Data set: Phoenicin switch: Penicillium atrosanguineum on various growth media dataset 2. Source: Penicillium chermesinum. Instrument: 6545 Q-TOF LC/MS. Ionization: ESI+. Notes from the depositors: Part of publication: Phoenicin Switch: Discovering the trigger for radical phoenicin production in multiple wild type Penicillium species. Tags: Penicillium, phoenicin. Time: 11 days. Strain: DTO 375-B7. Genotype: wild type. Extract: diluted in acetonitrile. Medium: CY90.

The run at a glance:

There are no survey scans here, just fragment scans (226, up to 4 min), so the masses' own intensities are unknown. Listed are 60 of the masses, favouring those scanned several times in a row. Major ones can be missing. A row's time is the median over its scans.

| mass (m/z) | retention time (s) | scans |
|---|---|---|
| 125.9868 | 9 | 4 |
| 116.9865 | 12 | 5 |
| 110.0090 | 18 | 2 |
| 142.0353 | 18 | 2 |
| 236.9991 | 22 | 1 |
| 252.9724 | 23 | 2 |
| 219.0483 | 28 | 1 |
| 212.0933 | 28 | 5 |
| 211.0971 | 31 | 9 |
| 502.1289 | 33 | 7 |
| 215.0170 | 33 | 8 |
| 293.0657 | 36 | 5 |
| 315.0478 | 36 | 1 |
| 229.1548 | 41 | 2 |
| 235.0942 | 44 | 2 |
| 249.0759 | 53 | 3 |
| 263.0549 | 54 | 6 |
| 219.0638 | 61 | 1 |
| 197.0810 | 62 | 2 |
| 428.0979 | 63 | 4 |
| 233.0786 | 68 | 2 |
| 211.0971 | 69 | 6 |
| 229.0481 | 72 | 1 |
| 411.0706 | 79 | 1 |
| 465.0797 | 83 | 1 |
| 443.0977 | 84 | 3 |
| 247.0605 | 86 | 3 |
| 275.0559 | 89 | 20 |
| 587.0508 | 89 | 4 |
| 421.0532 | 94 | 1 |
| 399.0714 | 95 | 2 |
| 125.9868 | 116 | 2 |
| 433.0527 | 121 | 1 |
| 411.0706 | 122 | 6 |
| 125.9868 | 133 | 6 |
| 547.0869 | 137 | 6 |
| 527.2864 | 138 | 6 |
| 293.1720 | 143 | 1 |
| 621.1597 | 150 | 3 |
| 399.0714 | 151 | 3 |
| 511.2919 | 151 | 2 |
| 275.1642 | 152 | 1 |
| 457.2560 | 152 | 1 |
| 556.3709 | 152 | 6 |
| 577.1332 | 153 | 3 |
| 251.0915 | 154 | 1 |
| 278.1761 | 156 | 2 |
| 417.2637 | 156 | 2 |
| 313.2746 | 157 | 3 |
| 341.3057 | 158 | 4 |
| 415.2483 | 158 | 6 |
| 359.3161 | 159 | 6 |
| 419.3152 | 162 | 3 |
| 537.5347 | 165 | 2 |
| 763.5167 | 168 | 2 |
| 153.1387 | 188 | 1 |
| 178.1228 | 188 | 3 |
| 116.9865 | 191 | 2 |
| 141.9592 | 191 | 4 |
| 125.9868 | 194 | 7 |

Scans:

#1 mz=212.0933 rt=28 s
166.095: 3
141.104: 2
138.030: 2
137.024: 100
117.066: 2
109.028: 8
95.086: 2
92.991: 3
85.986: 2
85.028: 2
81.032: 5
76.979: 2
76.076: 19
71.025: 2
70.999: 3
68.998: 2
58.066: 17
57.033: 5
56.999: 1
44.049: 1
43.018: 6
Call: Level 3: related to the [M+H]+ ion of methyl 2-[(2,3-dihydroxybenzoyl)amino]-3-hydroxypropanoate, COC(=O)C(CO)NC(=O)c1cccc(O)c1O, with -CO2 (-43.9898 Da). 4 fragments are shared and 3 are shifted. Formula C10H13NO4, [M+H]+. The scaffold is a hypothesis.
Assigned peaks:
  137.024 C7H5O3+ loss of C3H9NO
  109.028 C6H5O2+ loss of C4H9NO2
  81.032 C5H5O+ loss of C5H9NO3
  76.076 C3H10NO+ loss of C7H4O3
  58.066 C3H8N+ loss of C7H6O4

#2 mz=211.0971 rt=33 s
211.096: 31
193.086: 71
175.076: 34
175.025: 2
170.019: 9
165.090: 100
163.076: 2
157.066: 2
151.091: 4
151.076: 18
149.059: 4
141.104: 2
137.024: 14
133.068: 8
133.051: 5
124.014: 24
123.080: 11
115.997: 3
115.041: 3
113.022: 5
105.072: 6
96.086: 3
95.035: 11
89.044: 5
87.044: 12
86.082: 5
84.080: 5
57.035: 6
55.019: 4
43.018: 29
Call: Ion C11H15O4+, likely [M+H]+ of C11H14O4; structure open. Estimated probability 0.98.
Assigned peaks:
  211.096 precursor
  193.086 C11H13O3+ loss of H2O
  175.076 C11H11O2+ loss of 2 H2O
  165.090 C10H13O2+ loss of CH2O2
  151.076 C9H11O2+ loss of C2H4O2
  149.059 C9H9O2+ loss of C2H6O2
  137.024 C7H5O3+ loss of C4H10O
  123.080 C8H11O+ loss of C3H4O3
  113.022 C5H5O3+ loss of C6H10O
  95.035 C2H7O4+ loss of C9H8
  87.044 C4H7O2+ loss of C7H8O2
  57.035 C3H5O+ loss of C8H10O3
  43.018 C2H3O+ loss of C9H12O3
Candidates for C11H14O4 [M+H]+, with the chance of each:
  CC(=O)C1=COC2OCC3(O)CCC1C23 0.21
  Bicyclic diol, CC1=CC2=C(CO1)C(=O)C(C)(O)C(O)C2 0.03
  other 0.76

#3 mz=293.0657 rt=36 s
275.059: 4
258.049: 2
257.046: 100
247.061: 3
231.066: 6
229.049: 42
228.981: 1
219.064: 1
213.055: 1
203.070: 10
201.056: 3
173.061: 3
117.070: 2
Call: Ion C14H13O7+, likely [M+H]+ of C14H12O7; structure open. Estimated probability 0.99.
Assigned peaks:
  257.046 C14H9O5+ loss of 2 H2O
  231.066 C13H11O4+ loss of CH2O3
  229.049 C13H9O4+ loss of CH2O2 + H2O
  203.070 C12H11O3+ loss of C2H2O4

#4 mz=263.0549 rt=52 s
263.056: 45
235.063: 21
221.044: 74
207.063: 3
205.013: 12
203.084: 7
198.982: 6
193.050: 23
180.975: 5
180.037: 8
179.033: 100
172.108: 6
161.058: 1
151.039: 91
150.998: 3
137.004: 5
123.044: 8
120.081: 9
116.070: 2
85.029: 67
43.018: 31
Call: Ion C13H11O6+, likely [M+H]+ of C13H10O6; structure open. Estimated probability 0.90.
Assigned peaks:
  263.056 precursor
  221.044 C11H9O5+ loss of C2H2O
  193.050 C10H9O4+ loss of C3H2O2
  179.033 C9H7O4+ loss of C4H4O2
  151.039 C8H7O3+ loss of C5H4O3
  123.044 C7H7O2+ loss of C6H4O4
  85.029 C4H5O2+ loss of C9H6O4
  43.018 C2H3O+
Candidates for C13H10O6 [M+H]+, with the chance of each:
  CC1=CC(=O)C(=Cc2c(O)cc(C)oc2=O)C(=O)O1 0.34
  Erubescenschromone A, CC1=CC(=O)C2(COc3cc(O)c(O)cc3C2=O)O1 0.06
  other 0.60

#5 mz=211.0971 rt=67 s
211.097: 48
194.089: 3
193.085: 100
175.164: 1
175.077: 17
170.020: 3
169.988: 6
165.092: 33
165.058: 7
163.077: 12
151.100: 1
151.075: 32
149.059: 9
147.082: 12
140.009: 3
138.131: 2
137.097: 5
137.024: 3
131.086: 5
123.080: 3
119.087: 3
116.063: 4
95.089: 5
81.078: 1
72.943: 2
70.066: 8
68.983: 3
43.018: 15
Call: Ion C11H15O4+, likely [M+H]+ of C11H14O4; structure open. Estimated probability 0.91.
Assigned peaks:
  211.097 precursor
  193.085 C11H13O3+ loss of H2O
  165.092 C10H13O2+ loss of CH2O2
  163.077 C10H11O2+ loss of CH4O2
  151.075 C9H11O2+ loss of C2H4O2
  149.059 C9H9O2+ loss of C2H6O2
  147.082 C10H11O+ loss of CH2O2 + H2O
  137.097 C9H13O+ loss of C2H2O3
  131.086 C10H11+ loss of CH4O4
  43.018 C2H3O+ loss of C9H12O3

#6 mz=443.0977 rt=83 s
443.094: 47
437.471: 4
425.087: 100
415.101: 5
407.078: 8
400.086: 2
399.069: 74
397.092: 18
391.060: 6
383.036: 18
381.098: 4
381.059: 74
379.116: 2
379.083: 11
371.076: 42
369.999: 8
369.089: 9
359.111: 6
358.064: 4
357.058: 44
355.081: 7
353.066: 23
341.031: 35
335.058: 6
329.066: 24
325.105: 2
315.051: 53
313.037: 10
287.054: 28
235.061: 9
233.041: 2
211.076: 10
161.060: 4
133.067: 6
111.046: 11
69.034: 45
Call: Ion C22H19O10+, likely [M+H]+ of C22H18O10; structure open. Estimated probability 0.96.
Assigned peaks:
  443.094 precursor
  425.087 C22H17O9+ loss of H2O
  415.101 C21H19O9+ loss of CO
  407.078 C22H15O8+ loss of 2 H2O
  399.069 C20H15O9+ loss of C2H4O
  397.092 C21H17O8+ loss of CH2O2
  383.036 C19H11O9+ loss of C3H8O
  381.059 C20H13O8+ loss of C2H6O2
  379.083 C21H15O7+ loss of CH2O2 + H2O
  371.076 C19H15O8+ loss of C3H4O2
  359.111 C19H19O7+ loss of C3O3
  357.058 C18H13O8+ loss of C4H6O2
  355.081 C19H15O7+ loss of C3H4O3
  353.066 C19H13O7+ loss of C3H6O3
  341.031 C17H9O8+ loss of C5H10O2
  329.066 C17H13O7+ loss of C5H6O3
  315.051 C16H11O7+ loss of C6H8O3
  313.037 C16H9O7+ loss of C6H10O3
  287.054 C15H11O6+ loss of C7H8O4
  235.061 C12H11O5+
  211.076 C14H11O2+
  69.034 C4H5O+

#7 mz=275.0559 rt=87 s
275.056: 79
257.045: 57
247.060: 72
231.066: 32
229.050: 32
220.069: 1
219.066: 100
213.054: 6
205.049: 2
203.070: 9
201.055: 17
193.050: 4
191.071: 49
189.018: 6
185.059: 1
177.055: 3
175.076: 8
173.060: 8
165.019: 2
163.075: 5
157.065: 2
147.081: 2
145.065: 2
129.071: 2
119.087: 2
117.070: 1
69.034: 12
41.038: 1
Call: Ion C14H11O6+, likely [M+H]+ of C14H10O6; structure open. Estimated probability 0.71.
Assigned peaks:
  275.056 precursor
  257.045 C14H9O5+ loss of H2O
  247.060 C13H11O5+ loss of CO
  231.066 C13H11O4+ loss of CO2
  229.050 C13H9O4+ loss of CH2O2
  219.066 C12H11O4+ loss of C2O2
  213.054 C13H9O3+ loss of CH2O3
  203.070 C12H11O3+ loss of C2O3
  201.055 C12H9O3+ loss of C2H2O3
  191.071 C11H11O3+ loss of C3O3
  175.076 C11H11O2+ loss of C3O4
  173.060 C11H9O2+ loss of C3H2O4
  69.034 C4H5O+
Candidates for C14H10O6 [M+H]+, with the chance of each:
  3,4,8,9-tetrahydroxy-1-methylbenzo[c]chromen-6-one, Cc1cc(O)c(O)c2oc(=O)c3cc(O)c(O)cc3c12 0.06
  3,4,9,10-tetrahydroxy-8-methylbenzo[c]chromen-6-one, Cc1cc2c(=O)oc3c(O)c(O)ccc3c2c(O)c1O 0.04
  1,2,3-trihydroxy-6-methoxyxanthen-9-one, COc1ccc2c(=O)c3c(O)c(O)c(O)cc3oc2c1 0.04
  other 0.86

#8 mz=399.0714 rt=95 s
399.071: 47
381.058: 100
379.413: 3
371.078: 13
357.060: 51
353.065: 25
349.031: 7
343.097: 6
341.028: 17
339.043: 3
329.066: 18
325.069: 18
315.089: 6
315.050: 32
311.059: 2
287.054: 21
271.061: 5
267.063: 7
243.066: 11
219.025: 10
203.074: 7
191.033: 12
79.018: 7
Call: Ion C20H15O9+, likely [M+H]+ of C20H14O9; structure open. Estimated probability 0.95.
Assigned peaks:
  399.071 precursor
  381.058 C20H13O8+ loss of H2O
  371.078 C19H15O8+ loss of CO
  357.060 C18H13O8+ loss of C2H2O
  353.065 C19H13O7+ loss of CH2O2
  341.028 C17H9O8+ loss of C3H6O
  329.066 C17H13O7+ loss of C3H2O2
  325.069 C18H13O6+ loss of C2H2O3
  315.089 C17H15O6+ loss of C3O3
  315.050 C16H11O7+ loss of C4H4O2
  287.054 C15H11O6+ loss of C5H4O3
  271.061 C15H11O5+ loss of C5H4O4
  267.063 C16H11O4+ loss of C4H4O5
  243.066 C14H11O4+ loss of C6H4O5
  191.033 C10H7O4+
  79.018 C5H3O+

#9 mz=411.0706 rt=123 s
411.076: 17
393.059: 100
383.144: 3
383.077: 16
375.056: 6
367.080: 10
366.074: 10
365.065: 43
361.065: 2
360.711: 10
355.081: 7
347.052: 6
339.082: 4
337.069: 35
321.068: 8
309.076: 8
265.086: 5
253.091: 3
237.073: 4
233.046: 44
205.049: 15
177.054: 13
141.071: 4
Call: Ion C21H15O9+, likely [M+H]+ of C21H14O9; structure open. Estimated probability 0.87.
Assigned peaks:
  393.059 C21H13O8+ loss of H2O
  383.077 C20H15O8+ loss of CO
  367.080 C20H15O7+ loss of CO2
  365.065 C20H13O7+ loss of CH2O2
  355.081 C19H15O7+ loss of C2O2
  347.052 C20H11O6+ loss of CH2O2 + H2O
  339.082 C19H15O6+ loss of C2O3
  337.069 C19H13O6+ loss of C2H2O3
  309.076 C18H13O5+ loss of C3H2O4
  265.086 C17H13O3+ loss of C4H2O6
  233.046 C12H9O5+ loss of C9H6O4
  205.049 C11H9O4+
  177.054 C10H9O3+
  141.071 C11H9+

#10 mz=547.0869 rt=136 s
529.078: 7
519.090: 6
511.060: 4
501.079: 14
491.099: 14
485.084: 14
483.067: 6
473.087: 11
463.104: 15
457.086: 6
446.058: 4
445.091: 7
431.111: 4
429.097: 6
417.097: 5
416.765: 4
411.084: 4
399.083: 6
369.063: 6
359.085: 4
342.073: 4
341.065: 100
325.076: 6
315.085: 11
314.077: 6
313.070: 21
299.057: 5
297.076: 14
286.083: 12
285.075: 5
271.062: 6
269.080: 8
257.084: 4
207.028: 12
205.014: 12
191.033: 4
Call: Ion C28H19O12+, likely [M+H]+ of C28H18O12; structure open. Estimated probability 0.97.
Assigned peaks:
  529.078 C28H17O11+ loss of H2O
  519.090 C27H19O11+ loss of CO
  501.079 C27H17O10+ loss of CH2O2
  491.099 C26H19O10+ loss of C2O2
  485.084 C27H17O9+ loss of CH2O3
  483.067 C27H15O9+ loss of CH2O2 + H2O
  473.087 C26H17O9+ loss of C2H2O3
  463.104 C25H19O9+ loss of C3O3
  457.086 C26H17O8+ loss of C2H2O4
  445.091 C25H17O8+ loss of C3H2O4
  431.111 C25H19O7+ loss of C3O5
  429.097 C25H17O7+ loss of C3H2O5
  417.097 C24H17O7+ loss of C4H2O5
  399.083 C24H15O6+ loss of C4H4O6
  369.063 C19H13O8+ loss of C9H6O4
  341.065 C18H13O7+
  313.070 C17H13O6+
  297.076 C17H13O5+
  285.075 C16H13O5+
  271.062 C15H11O5+
  269.080 C16H13O4+
  207.028 C10H7O5+

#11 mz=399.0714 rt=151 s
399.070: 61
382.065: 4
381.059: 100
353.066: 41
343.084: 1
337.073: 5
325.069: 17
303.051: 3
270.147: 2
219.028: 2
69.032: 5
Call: Ion C20H15O9+, likely [M+H]+ of C20H14O9; structure open. Estimated probability 0.87.
Assigned peaks:
  399.070 precursor
  381.059 C20H13O8+ loss of H2O
  353.066 C19H13O7+ loss of CH2O2
  337.073 C19H13O6+ loss of CH2O3
  325.069 C18H13O6+ loss of C2H2O3
  69.032 C4H5O+
Candidates for C20H14O9 [M+H]+, with the chance of each:
  COc1cc(OC)c2c(c1)C(=O)c1c(O)c3c(c(O)c1C2=O)C1(O)C=COC1O3 (in silico) 0.06
  COc1c(C=O)c(C=O)c2c(C=O)c(C(C)C(=O)O)c(C=O)c(C=O)c2c1C=O 0.04
  other 0.90

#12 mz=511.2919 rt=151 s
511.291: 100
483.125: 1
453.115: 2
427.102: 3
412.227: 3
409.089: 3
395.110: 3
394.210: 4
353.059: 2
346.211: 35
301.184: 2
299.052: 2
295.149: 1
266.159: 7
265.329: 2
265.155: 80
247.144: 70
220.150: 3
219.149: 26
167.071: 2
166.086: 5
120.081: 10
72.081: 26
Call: Ion C28H39N4O5+, likely [M+H]+ of C28H38N4O5; structure open. Estimated probability 0.99.
Assigned peaks:
  511.291 precursor
  394.210 C23H28N3O3+ loss of C5H11NO2
  346.211 C19H28N3O3+ loss of C9H11NO2
  265.155 C14H21N2O3+
  247.144 C14H19N2O2+
  219.149 C13H19N2O+
  166.086 C9H12NO2+
  120.081 C8H10N+
  72.081 C4H10N+
Candidates for C28H38N4O5 [M+H]+, with the chance of each:
  Bilaid A, CC(C)C(NC(=O)C(N)Cc1ccccc1)C(=O)NC(C(=O)NC(Cc1ccccc1)C(=O)O)C(C)C 0.44
  CC(C)C(N)C(=O)NC(Cc1ccccc1)C(=O)NC(C(=O)NC(Cc1ccccc1)C(=O)O)C(C)C (in silico) 0.03
  other 0.53

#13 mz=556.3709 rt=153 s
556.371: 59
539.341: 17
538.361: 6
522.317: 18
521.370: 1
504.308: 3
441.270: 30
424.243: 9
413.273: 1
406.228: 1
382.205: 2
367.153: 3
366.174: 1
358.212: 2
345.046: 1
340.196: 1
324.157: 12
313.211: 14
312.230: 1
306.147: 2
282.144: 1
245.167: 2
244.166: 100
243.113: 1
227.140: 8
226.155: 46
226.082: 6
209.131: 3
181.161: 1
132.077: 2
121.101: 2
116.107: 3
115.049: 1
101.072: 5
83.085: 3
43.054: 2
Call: Ion C27H50N5O7+, likely [M+H]+ of C27H49N5O7; structure open. Estimated probability 0.98.
Assigned peaks:
  556.371 precursor
  539.341 C27H47N4O7+ loss of NH3
  538.361 C27H48N5O6+ loss of H2O
  424.243 C21H34N3O6+ loss of C6H16N2O
  324.157 C15H22N3O5+
  226.155 C11H20N3O2+
  226.082 C9H12N3O4+
  101.072 C4H9N2O+
Candidates for C27H49N5O7 [M+H]+, with the chance of each:
  CCCCCCCCCC(O)CC(=O)NC(CC(N)=O)C(=O)NC(CCC(N)=O)C(=O)NC(C=O)CC(C)C 0.40
  CC(C)CC(C=O)NC(=O)C(CCC(N)=O)NC(=O)C(CC(N)=O)NC(=O)CCCCCCCCCCCO 0.10
  CCCCCCCCCCC(O)C(=O)NC(CC(N)=O)C(=O)NC(CCC(N)=O)C(=O)NC(C=O)CC(C)C 0.05
  other 0.45

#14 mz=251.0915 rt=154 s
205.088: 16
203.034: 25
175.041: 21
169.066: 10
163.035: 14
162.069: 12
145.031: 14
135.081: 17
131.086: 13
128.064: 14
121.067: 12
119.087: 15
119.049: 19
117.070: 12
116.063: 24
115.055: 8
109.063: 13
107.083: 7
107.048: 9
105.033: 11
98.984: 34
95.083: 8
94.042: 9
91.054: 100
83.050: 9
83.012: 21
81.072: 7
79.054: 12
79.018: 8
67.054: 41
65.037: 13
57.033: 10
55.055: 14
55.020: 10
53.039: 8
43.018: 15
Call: C13H14O5, seen as [M+H]+; assigned to Citrinin, CC1=c2c(C)c(O)c(C(=O)O)c(O)c2=COC1C. Estimated probability 0.98.
Assigned peaks:
  203.034 C11H7O4+
  169.066 C12H9O+
  135.081 C9H11O+ loss of C4H4O4
  131.086 C10H11+ loss of C3H4O5
  119.087 C9H11+ loss of C4H4O5
  119.049 C8H7O+ loss of C5H8O4
  117.070 C9H9+ loss of C4H6O5
  115.055 C9H7+ loss of C4H8O5
  109.063 C7H9O+ loss of C6H6O4
  107.083 C8H11+ loss of C5H4O5
  107.048 C7H7O+ loss of C6H8O4
  105.033 C7H5O+ benzoyl
  91.054 C7H7+ loss of C6H8O5
  83.050 C5H7O+ loss of C8H8O4
  83.012 C4H3O2+ loss of C9H12O3
  81.072 C6H9+ loss of C7H6O5
  79.054 C6H7+ loss of C7H8O5
  79.018 C5H3O+ loss of C8H12O4
  67.054 C5H7+ loss of C8H8O5
  65.037 C5H5+ loss of C8H10O5
  57.033 C3H5O+ loss of C10H10O4
  55.055 C4H7+ loss of C9H8O5
  53.039 C4H5+ loss of C9H10O5
  43.018 C2H3O+
Candidates for C13H14O5 [M+H]+, with the chance of each:
  Citrinin, CC1=c2c(C)c(O)c(C(=O)O)c(O)c2=COC1C 0.98
  other 0.02

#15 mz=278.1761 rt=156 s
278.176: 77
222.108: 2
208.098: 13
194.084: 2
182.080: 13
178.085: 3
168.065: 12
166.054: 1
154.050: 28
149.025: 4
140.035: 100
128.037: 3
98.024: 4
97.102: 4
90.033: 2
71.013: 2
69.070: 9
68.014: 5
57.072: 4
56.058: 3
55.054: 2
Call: [M+H]+ of C16H23NO3. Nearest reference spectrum 2-hydroxy-6,6a,8,10-tetramethyl-6,7,8,9,10,10a-hexahydroisochromeno[4,3-c]pyridin-1-one, CC1CC(C)C2c3c(ccn(O)c3=O)OC(C)C2(C)C1; the fit is partial, so an isomer is as likely.
Assigned peaks:
  278.176 precursor
  208.098 C11H14NO3+ loss of C5H10
  182.080 C9H12NO3+ loss of C7H12
  168.065 C8H10NO3+ loss of C8H14
  154.050 C7H8NO3+ loss of C9H16
  140.035 C6H6NO3+ loss of C10H18

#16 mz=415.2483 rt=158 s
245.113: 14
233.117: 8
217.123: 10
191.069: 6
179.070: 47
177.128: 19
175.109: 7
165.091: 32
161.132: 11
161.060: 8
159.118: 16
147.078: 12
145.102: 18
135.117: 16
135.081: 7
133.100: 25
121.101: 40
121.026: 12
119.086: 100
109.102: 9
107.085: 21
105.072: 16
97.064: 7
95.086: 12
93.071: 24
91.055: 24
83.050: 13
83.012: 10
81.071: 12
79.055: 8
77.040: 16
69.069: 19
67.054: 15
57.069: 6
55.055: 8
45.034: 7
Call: Ion C25H35O5+, likely [M+H]+ of C25H34O5; structure open. Estimated probability 0.95.
Assigned peaks:
  233.117 C14H17O3+ loss of C11H18O2
  217.123 C14H17O2+ loss of C11H18O3
  191.069 C11H11O3+
  179.070 C10H11O3+
  177.128 C12H17O+
  165.091 C10H13O2+
  161.132 C12H17+
  161.060 C10H9O2+
  159.118 C12H15+
  145.102 C11H13+
  135.117 C10H15+
  135.081 C9H11O+
  133.100 C10H13+
  121.101 C9H13+
  119.086 C9H11+
  109.102 C8H13+
  107.085 C8H11+
  97.064 C6H9O+
  95.086 C7H11+
  93.071 C7H9+
  91.055 C7H7+
  83.050 C5H7O+
  83.012 C4H3O2+
  81.071 C6H9+
  79.055 C6H7+
  77.040 C6H5+
  69.069 C5H9+
  67.054 C5H7+
  57.069 C4H9+
  55.055 C4H7+
  45.034 C2H5O+
Candidates for C25H34O5 [M+H]+, with the chance of each:
  CC1=C2OC3(CC2(C)C(C)=C(C(=O)O)C1=O)C(C)CCC1C(C)(C)C(=O)CCC13C 0.21
  other 0.79

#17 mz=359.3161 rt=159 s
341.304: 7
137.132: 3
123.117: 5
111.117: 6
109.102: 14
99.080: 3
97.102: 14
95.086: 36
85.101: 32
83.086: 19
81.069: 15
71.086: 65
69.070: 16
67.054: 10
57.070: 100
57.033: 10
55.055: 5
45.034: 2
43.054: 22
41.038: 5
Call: Lipid MG 18:0 (C21H42O4, [M+H]+), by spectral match.
Assigned peaks:
  341.304 C21H41O3+ loss of H2O
  137.132 C10H17+
  123.117 C9H15+
  111.117 C8H15+
  109.102 C8H13+
  97.102 C7H13+
  95.086 C7H11+
  85.101 C6H13+
  83.086 C6H11+
  81.069 C6H9+
  71.086 C5H11+
  69.070 C5H9+
  67.054 C5H7+
  57.070 C4H9+
  57.033 C3H5O+
  55.055 C4H7+

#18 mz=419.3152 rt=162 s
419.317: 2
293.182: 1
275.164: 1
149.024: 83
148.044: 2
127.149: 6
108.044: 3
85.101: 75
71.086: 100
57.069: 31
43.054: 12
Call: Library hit: Bis(3,5,5-trimethylhexyl) phthalate; C26H42O4; [M+H]+; O=C(OCCC(C)CC(C)(C)C)c1ccccc1C(=O)OCCC(C)CC(C)(C)C. No standard was run, so an isomer is possible.
Assigned peaks:
  419.317 precursor
  149.024 C8H5O3+
  127.149 C9H19+
  85.101 C6H13+
  71.086 C5H11+
  57.069 C4H9+
  43.054 C3H7+

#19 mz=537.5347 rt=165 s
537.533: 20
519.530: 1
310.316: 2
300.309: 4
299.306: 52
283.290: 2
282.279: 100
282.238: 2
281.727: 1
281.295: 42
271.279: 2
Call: Likely N-[2-(hexadecanoylamino)ethyl]hexadecanamide, CCCCCCCCCCCCCCCC(=O)NCCNC(=O)CCCCCCCCCCCCCCC or a close isomer (C34H68N2O2, [M+H]+). Estimated probability 0.72.
Assigned peaks:
  537.533 precursor
  299.306 C18H39N2O+
  282.279 C18H36NO+
  281.295 C18H37N2+

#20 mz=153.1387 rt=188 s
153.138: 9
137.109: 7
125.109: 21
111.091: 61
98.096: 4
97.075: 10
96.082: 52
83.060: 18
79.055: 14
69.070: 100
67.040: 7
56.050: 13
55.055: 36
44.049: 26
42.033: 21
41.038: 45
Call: Formula C9H16N2, ion [M+H]+. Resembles 1,8-Diazabicyclo[5.4.0]undec-7-ene (C1CCC2=NCCCN2CC1) but not peak for peak; possibly an isomer.
Assigned peaks:
  153.138 precursor
  111.091 C6H11N2+ loss of C3H6
  97.075 C5H9N2+ loss of C4H8
  96.082 C6H10N+ loss of C3H7N
  83.060 C4H7N2+ loss of C5H10
  79.055 C6H7+ loss of C3H10N2
  69.070 C5H9+ loss of C4H8N2
  56.050 C3H6N+ loss of C6H11N
  55.055 C4H7+ loss of C5H10N2
  44.049 C2H6N+ loss of C7H11N
  42.033 C2H4N+ loss of C7H13N
  41.038 C3H5+ loss of C6H12N2

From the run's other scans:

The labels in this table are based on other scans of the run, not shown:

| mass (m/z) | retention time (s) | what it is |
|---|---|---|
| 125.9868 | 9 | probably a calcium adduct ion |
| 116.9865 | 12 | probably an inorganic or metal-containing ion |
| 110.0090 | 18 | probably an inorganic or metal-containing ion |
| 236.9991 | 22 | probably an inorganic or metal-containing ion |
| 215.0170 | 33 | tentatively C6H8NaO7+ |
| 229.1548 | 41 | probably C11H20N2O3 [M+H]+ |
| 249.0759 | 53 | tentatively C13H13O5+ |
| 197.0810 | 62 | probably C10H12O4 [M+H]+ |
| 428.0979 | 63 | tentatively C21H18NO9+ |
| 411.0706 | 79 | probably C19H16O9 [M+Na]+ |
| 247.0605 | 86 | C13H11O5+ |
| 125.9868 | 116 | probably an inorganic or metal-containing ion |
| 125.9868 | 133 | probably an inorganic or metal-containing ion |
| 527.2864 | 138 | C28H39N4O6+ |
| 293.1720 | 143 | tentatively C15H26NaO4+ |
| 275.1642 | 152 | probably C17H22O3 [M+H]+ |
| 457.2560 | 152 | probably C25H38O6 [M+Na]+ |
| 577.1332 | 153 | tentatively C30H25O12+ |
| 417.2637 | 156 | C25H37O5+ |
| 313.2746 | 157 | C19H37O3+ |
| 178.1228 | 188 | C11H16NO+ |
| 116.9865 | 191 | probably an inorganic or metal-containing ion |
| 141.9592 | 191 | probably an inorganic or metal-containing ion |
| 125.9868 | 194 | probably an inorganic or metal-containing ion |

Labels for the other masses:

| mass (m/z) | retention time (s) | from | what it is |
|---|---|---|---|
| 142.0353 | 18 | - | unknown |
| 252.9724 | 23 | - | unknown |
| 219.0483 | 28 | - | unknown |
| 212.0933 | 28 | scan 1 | probably C10H13NO4 [M+H]+ |
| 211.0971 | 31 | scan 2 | probably C11H14O4 [M+H]+ |
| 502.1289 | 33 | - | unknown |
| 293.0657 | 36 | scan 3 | probably C14H12O7 [M+H]+ |
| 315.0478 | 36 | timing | probably [M+Na]+ of the molecule that gives 293.0657 (C14H12O7) |
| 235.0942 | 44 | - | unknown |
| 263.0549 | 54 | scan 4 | probably C13H10O6 [M+H]+ |
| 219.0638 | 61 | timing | probably [M+Na]+ of the molecule that gives 197.0810 (C10H12O4) |
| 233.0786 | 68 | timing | probably [M+Na]+ of the molecule that gives 211.0971 (C11H14O4) |
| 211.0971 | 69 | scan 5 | probably C11H14O4 [M+H]+ |
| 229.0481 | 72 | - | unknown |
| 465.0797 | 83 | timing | probably [M+Na]+ of the molecule that gives 443.0977 (C22H18O10) |
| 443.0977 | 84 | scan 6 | probably C22H18O10 [M+H]+ |
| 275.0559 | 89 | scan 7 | probably C14H10O6 [M+H]+ |
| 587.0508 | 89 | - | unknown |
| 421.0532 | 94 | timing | probably [M+Na]+ of the molecule that gives 399.0714 (C20H14O9) |
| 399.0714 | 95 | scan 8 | probably C20H14O9 [M+H]+ |
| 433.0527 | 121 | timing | probably [M+Na]+ of the molecule that gives 411.0706 (C21H14O9) |
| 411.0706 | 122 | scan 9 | probably C21H14O9 [M+H]+ |
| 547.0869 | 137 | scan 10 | probably C28H18O12 [M+H]+ |
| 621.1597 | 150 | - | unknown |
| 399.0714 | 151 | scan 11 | probably C20H14O9 [M+H]+ |
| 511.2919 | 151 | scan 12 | probably C28H38N4O5 [M+H]+ |
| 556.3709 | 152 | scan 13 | probably C27H49N5O7 [M+H]+ |
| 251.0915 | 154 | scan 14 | Citrinin, C13H14O5 [M+H]+ |
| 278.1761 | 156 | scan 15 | tentatively 2-hydroxy-6,6a,8,10-tetramethyl-6,7,8,9,10,10a-hexahydroisochromeno[4,3-c]pyridin-1-one or an isomer, C16H23NO3 [M+H]+ |
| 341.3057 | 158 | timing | probably [M+H-H2O]+ of the molecule that gives 359.3161 (putatively MG 18:0) |
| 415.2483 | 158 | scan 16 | probably C25H34O5 [M+H]+ |
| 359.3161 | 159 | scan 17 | putatively MG 18:0, C21H42O4 [M+H]+ |
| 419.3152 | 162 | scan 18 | putatively Bis(3,5,5-trimethylhexyl) phthalate or an isomer, C26H42O4 [M+H]+, usually a lab contaminant |
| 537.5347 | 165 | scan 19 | likely N-[2-(hexadecanoylamino)ethyl]hexadecanamide or an isomer, C34H68N2O2 [M+H]+, usually a lab contaminant |
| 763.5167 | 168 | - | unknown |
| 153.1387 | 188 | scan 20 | tentatively 1,8-Diazabicyclo[5.4.0]undec-7-ene or an isomer, C9H16N2 [M+H]+, usually a lab contaminant |

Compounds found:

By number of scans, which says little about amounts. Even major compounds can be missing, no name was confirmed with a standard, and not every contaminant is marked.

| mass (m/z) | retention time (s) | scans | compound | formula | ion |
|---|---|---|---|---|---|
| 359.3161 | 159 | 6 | putatively MG 18:0 | C21H42O4 | [M+H]+ |
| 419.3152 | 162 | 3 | putatively Bis(3,5,5-trimethylhexyl) phthalate or an isomer, usually a lab contaminant | C26H42O4 | [M+H]+ |
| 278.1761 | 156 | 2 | tentatively 2-hydroxy-6,6a,8,10-tetramethyl-6,7,8,9,10,10a-hexahydroisochromeno[4,3-c]pyridin-1-one or an isomer | C16H23NO3 | [M+H]+ |
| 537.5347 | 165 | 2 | likely N-[2-(hexadecanoylamino)ethyl]hexadecanamide or an isomer, usually a lab contaminant | C34H68N2O2 | [M+H]+ |
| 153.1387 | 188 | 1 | tentatively 1,8-Diazabicyclo[5.4.0]undec-7-ene or an isomer, usually a lab contaminant | C9H16N2 | [M+H]+ |
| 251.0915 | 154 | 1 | Citrinin | C13H14O5 | [M+H]+ |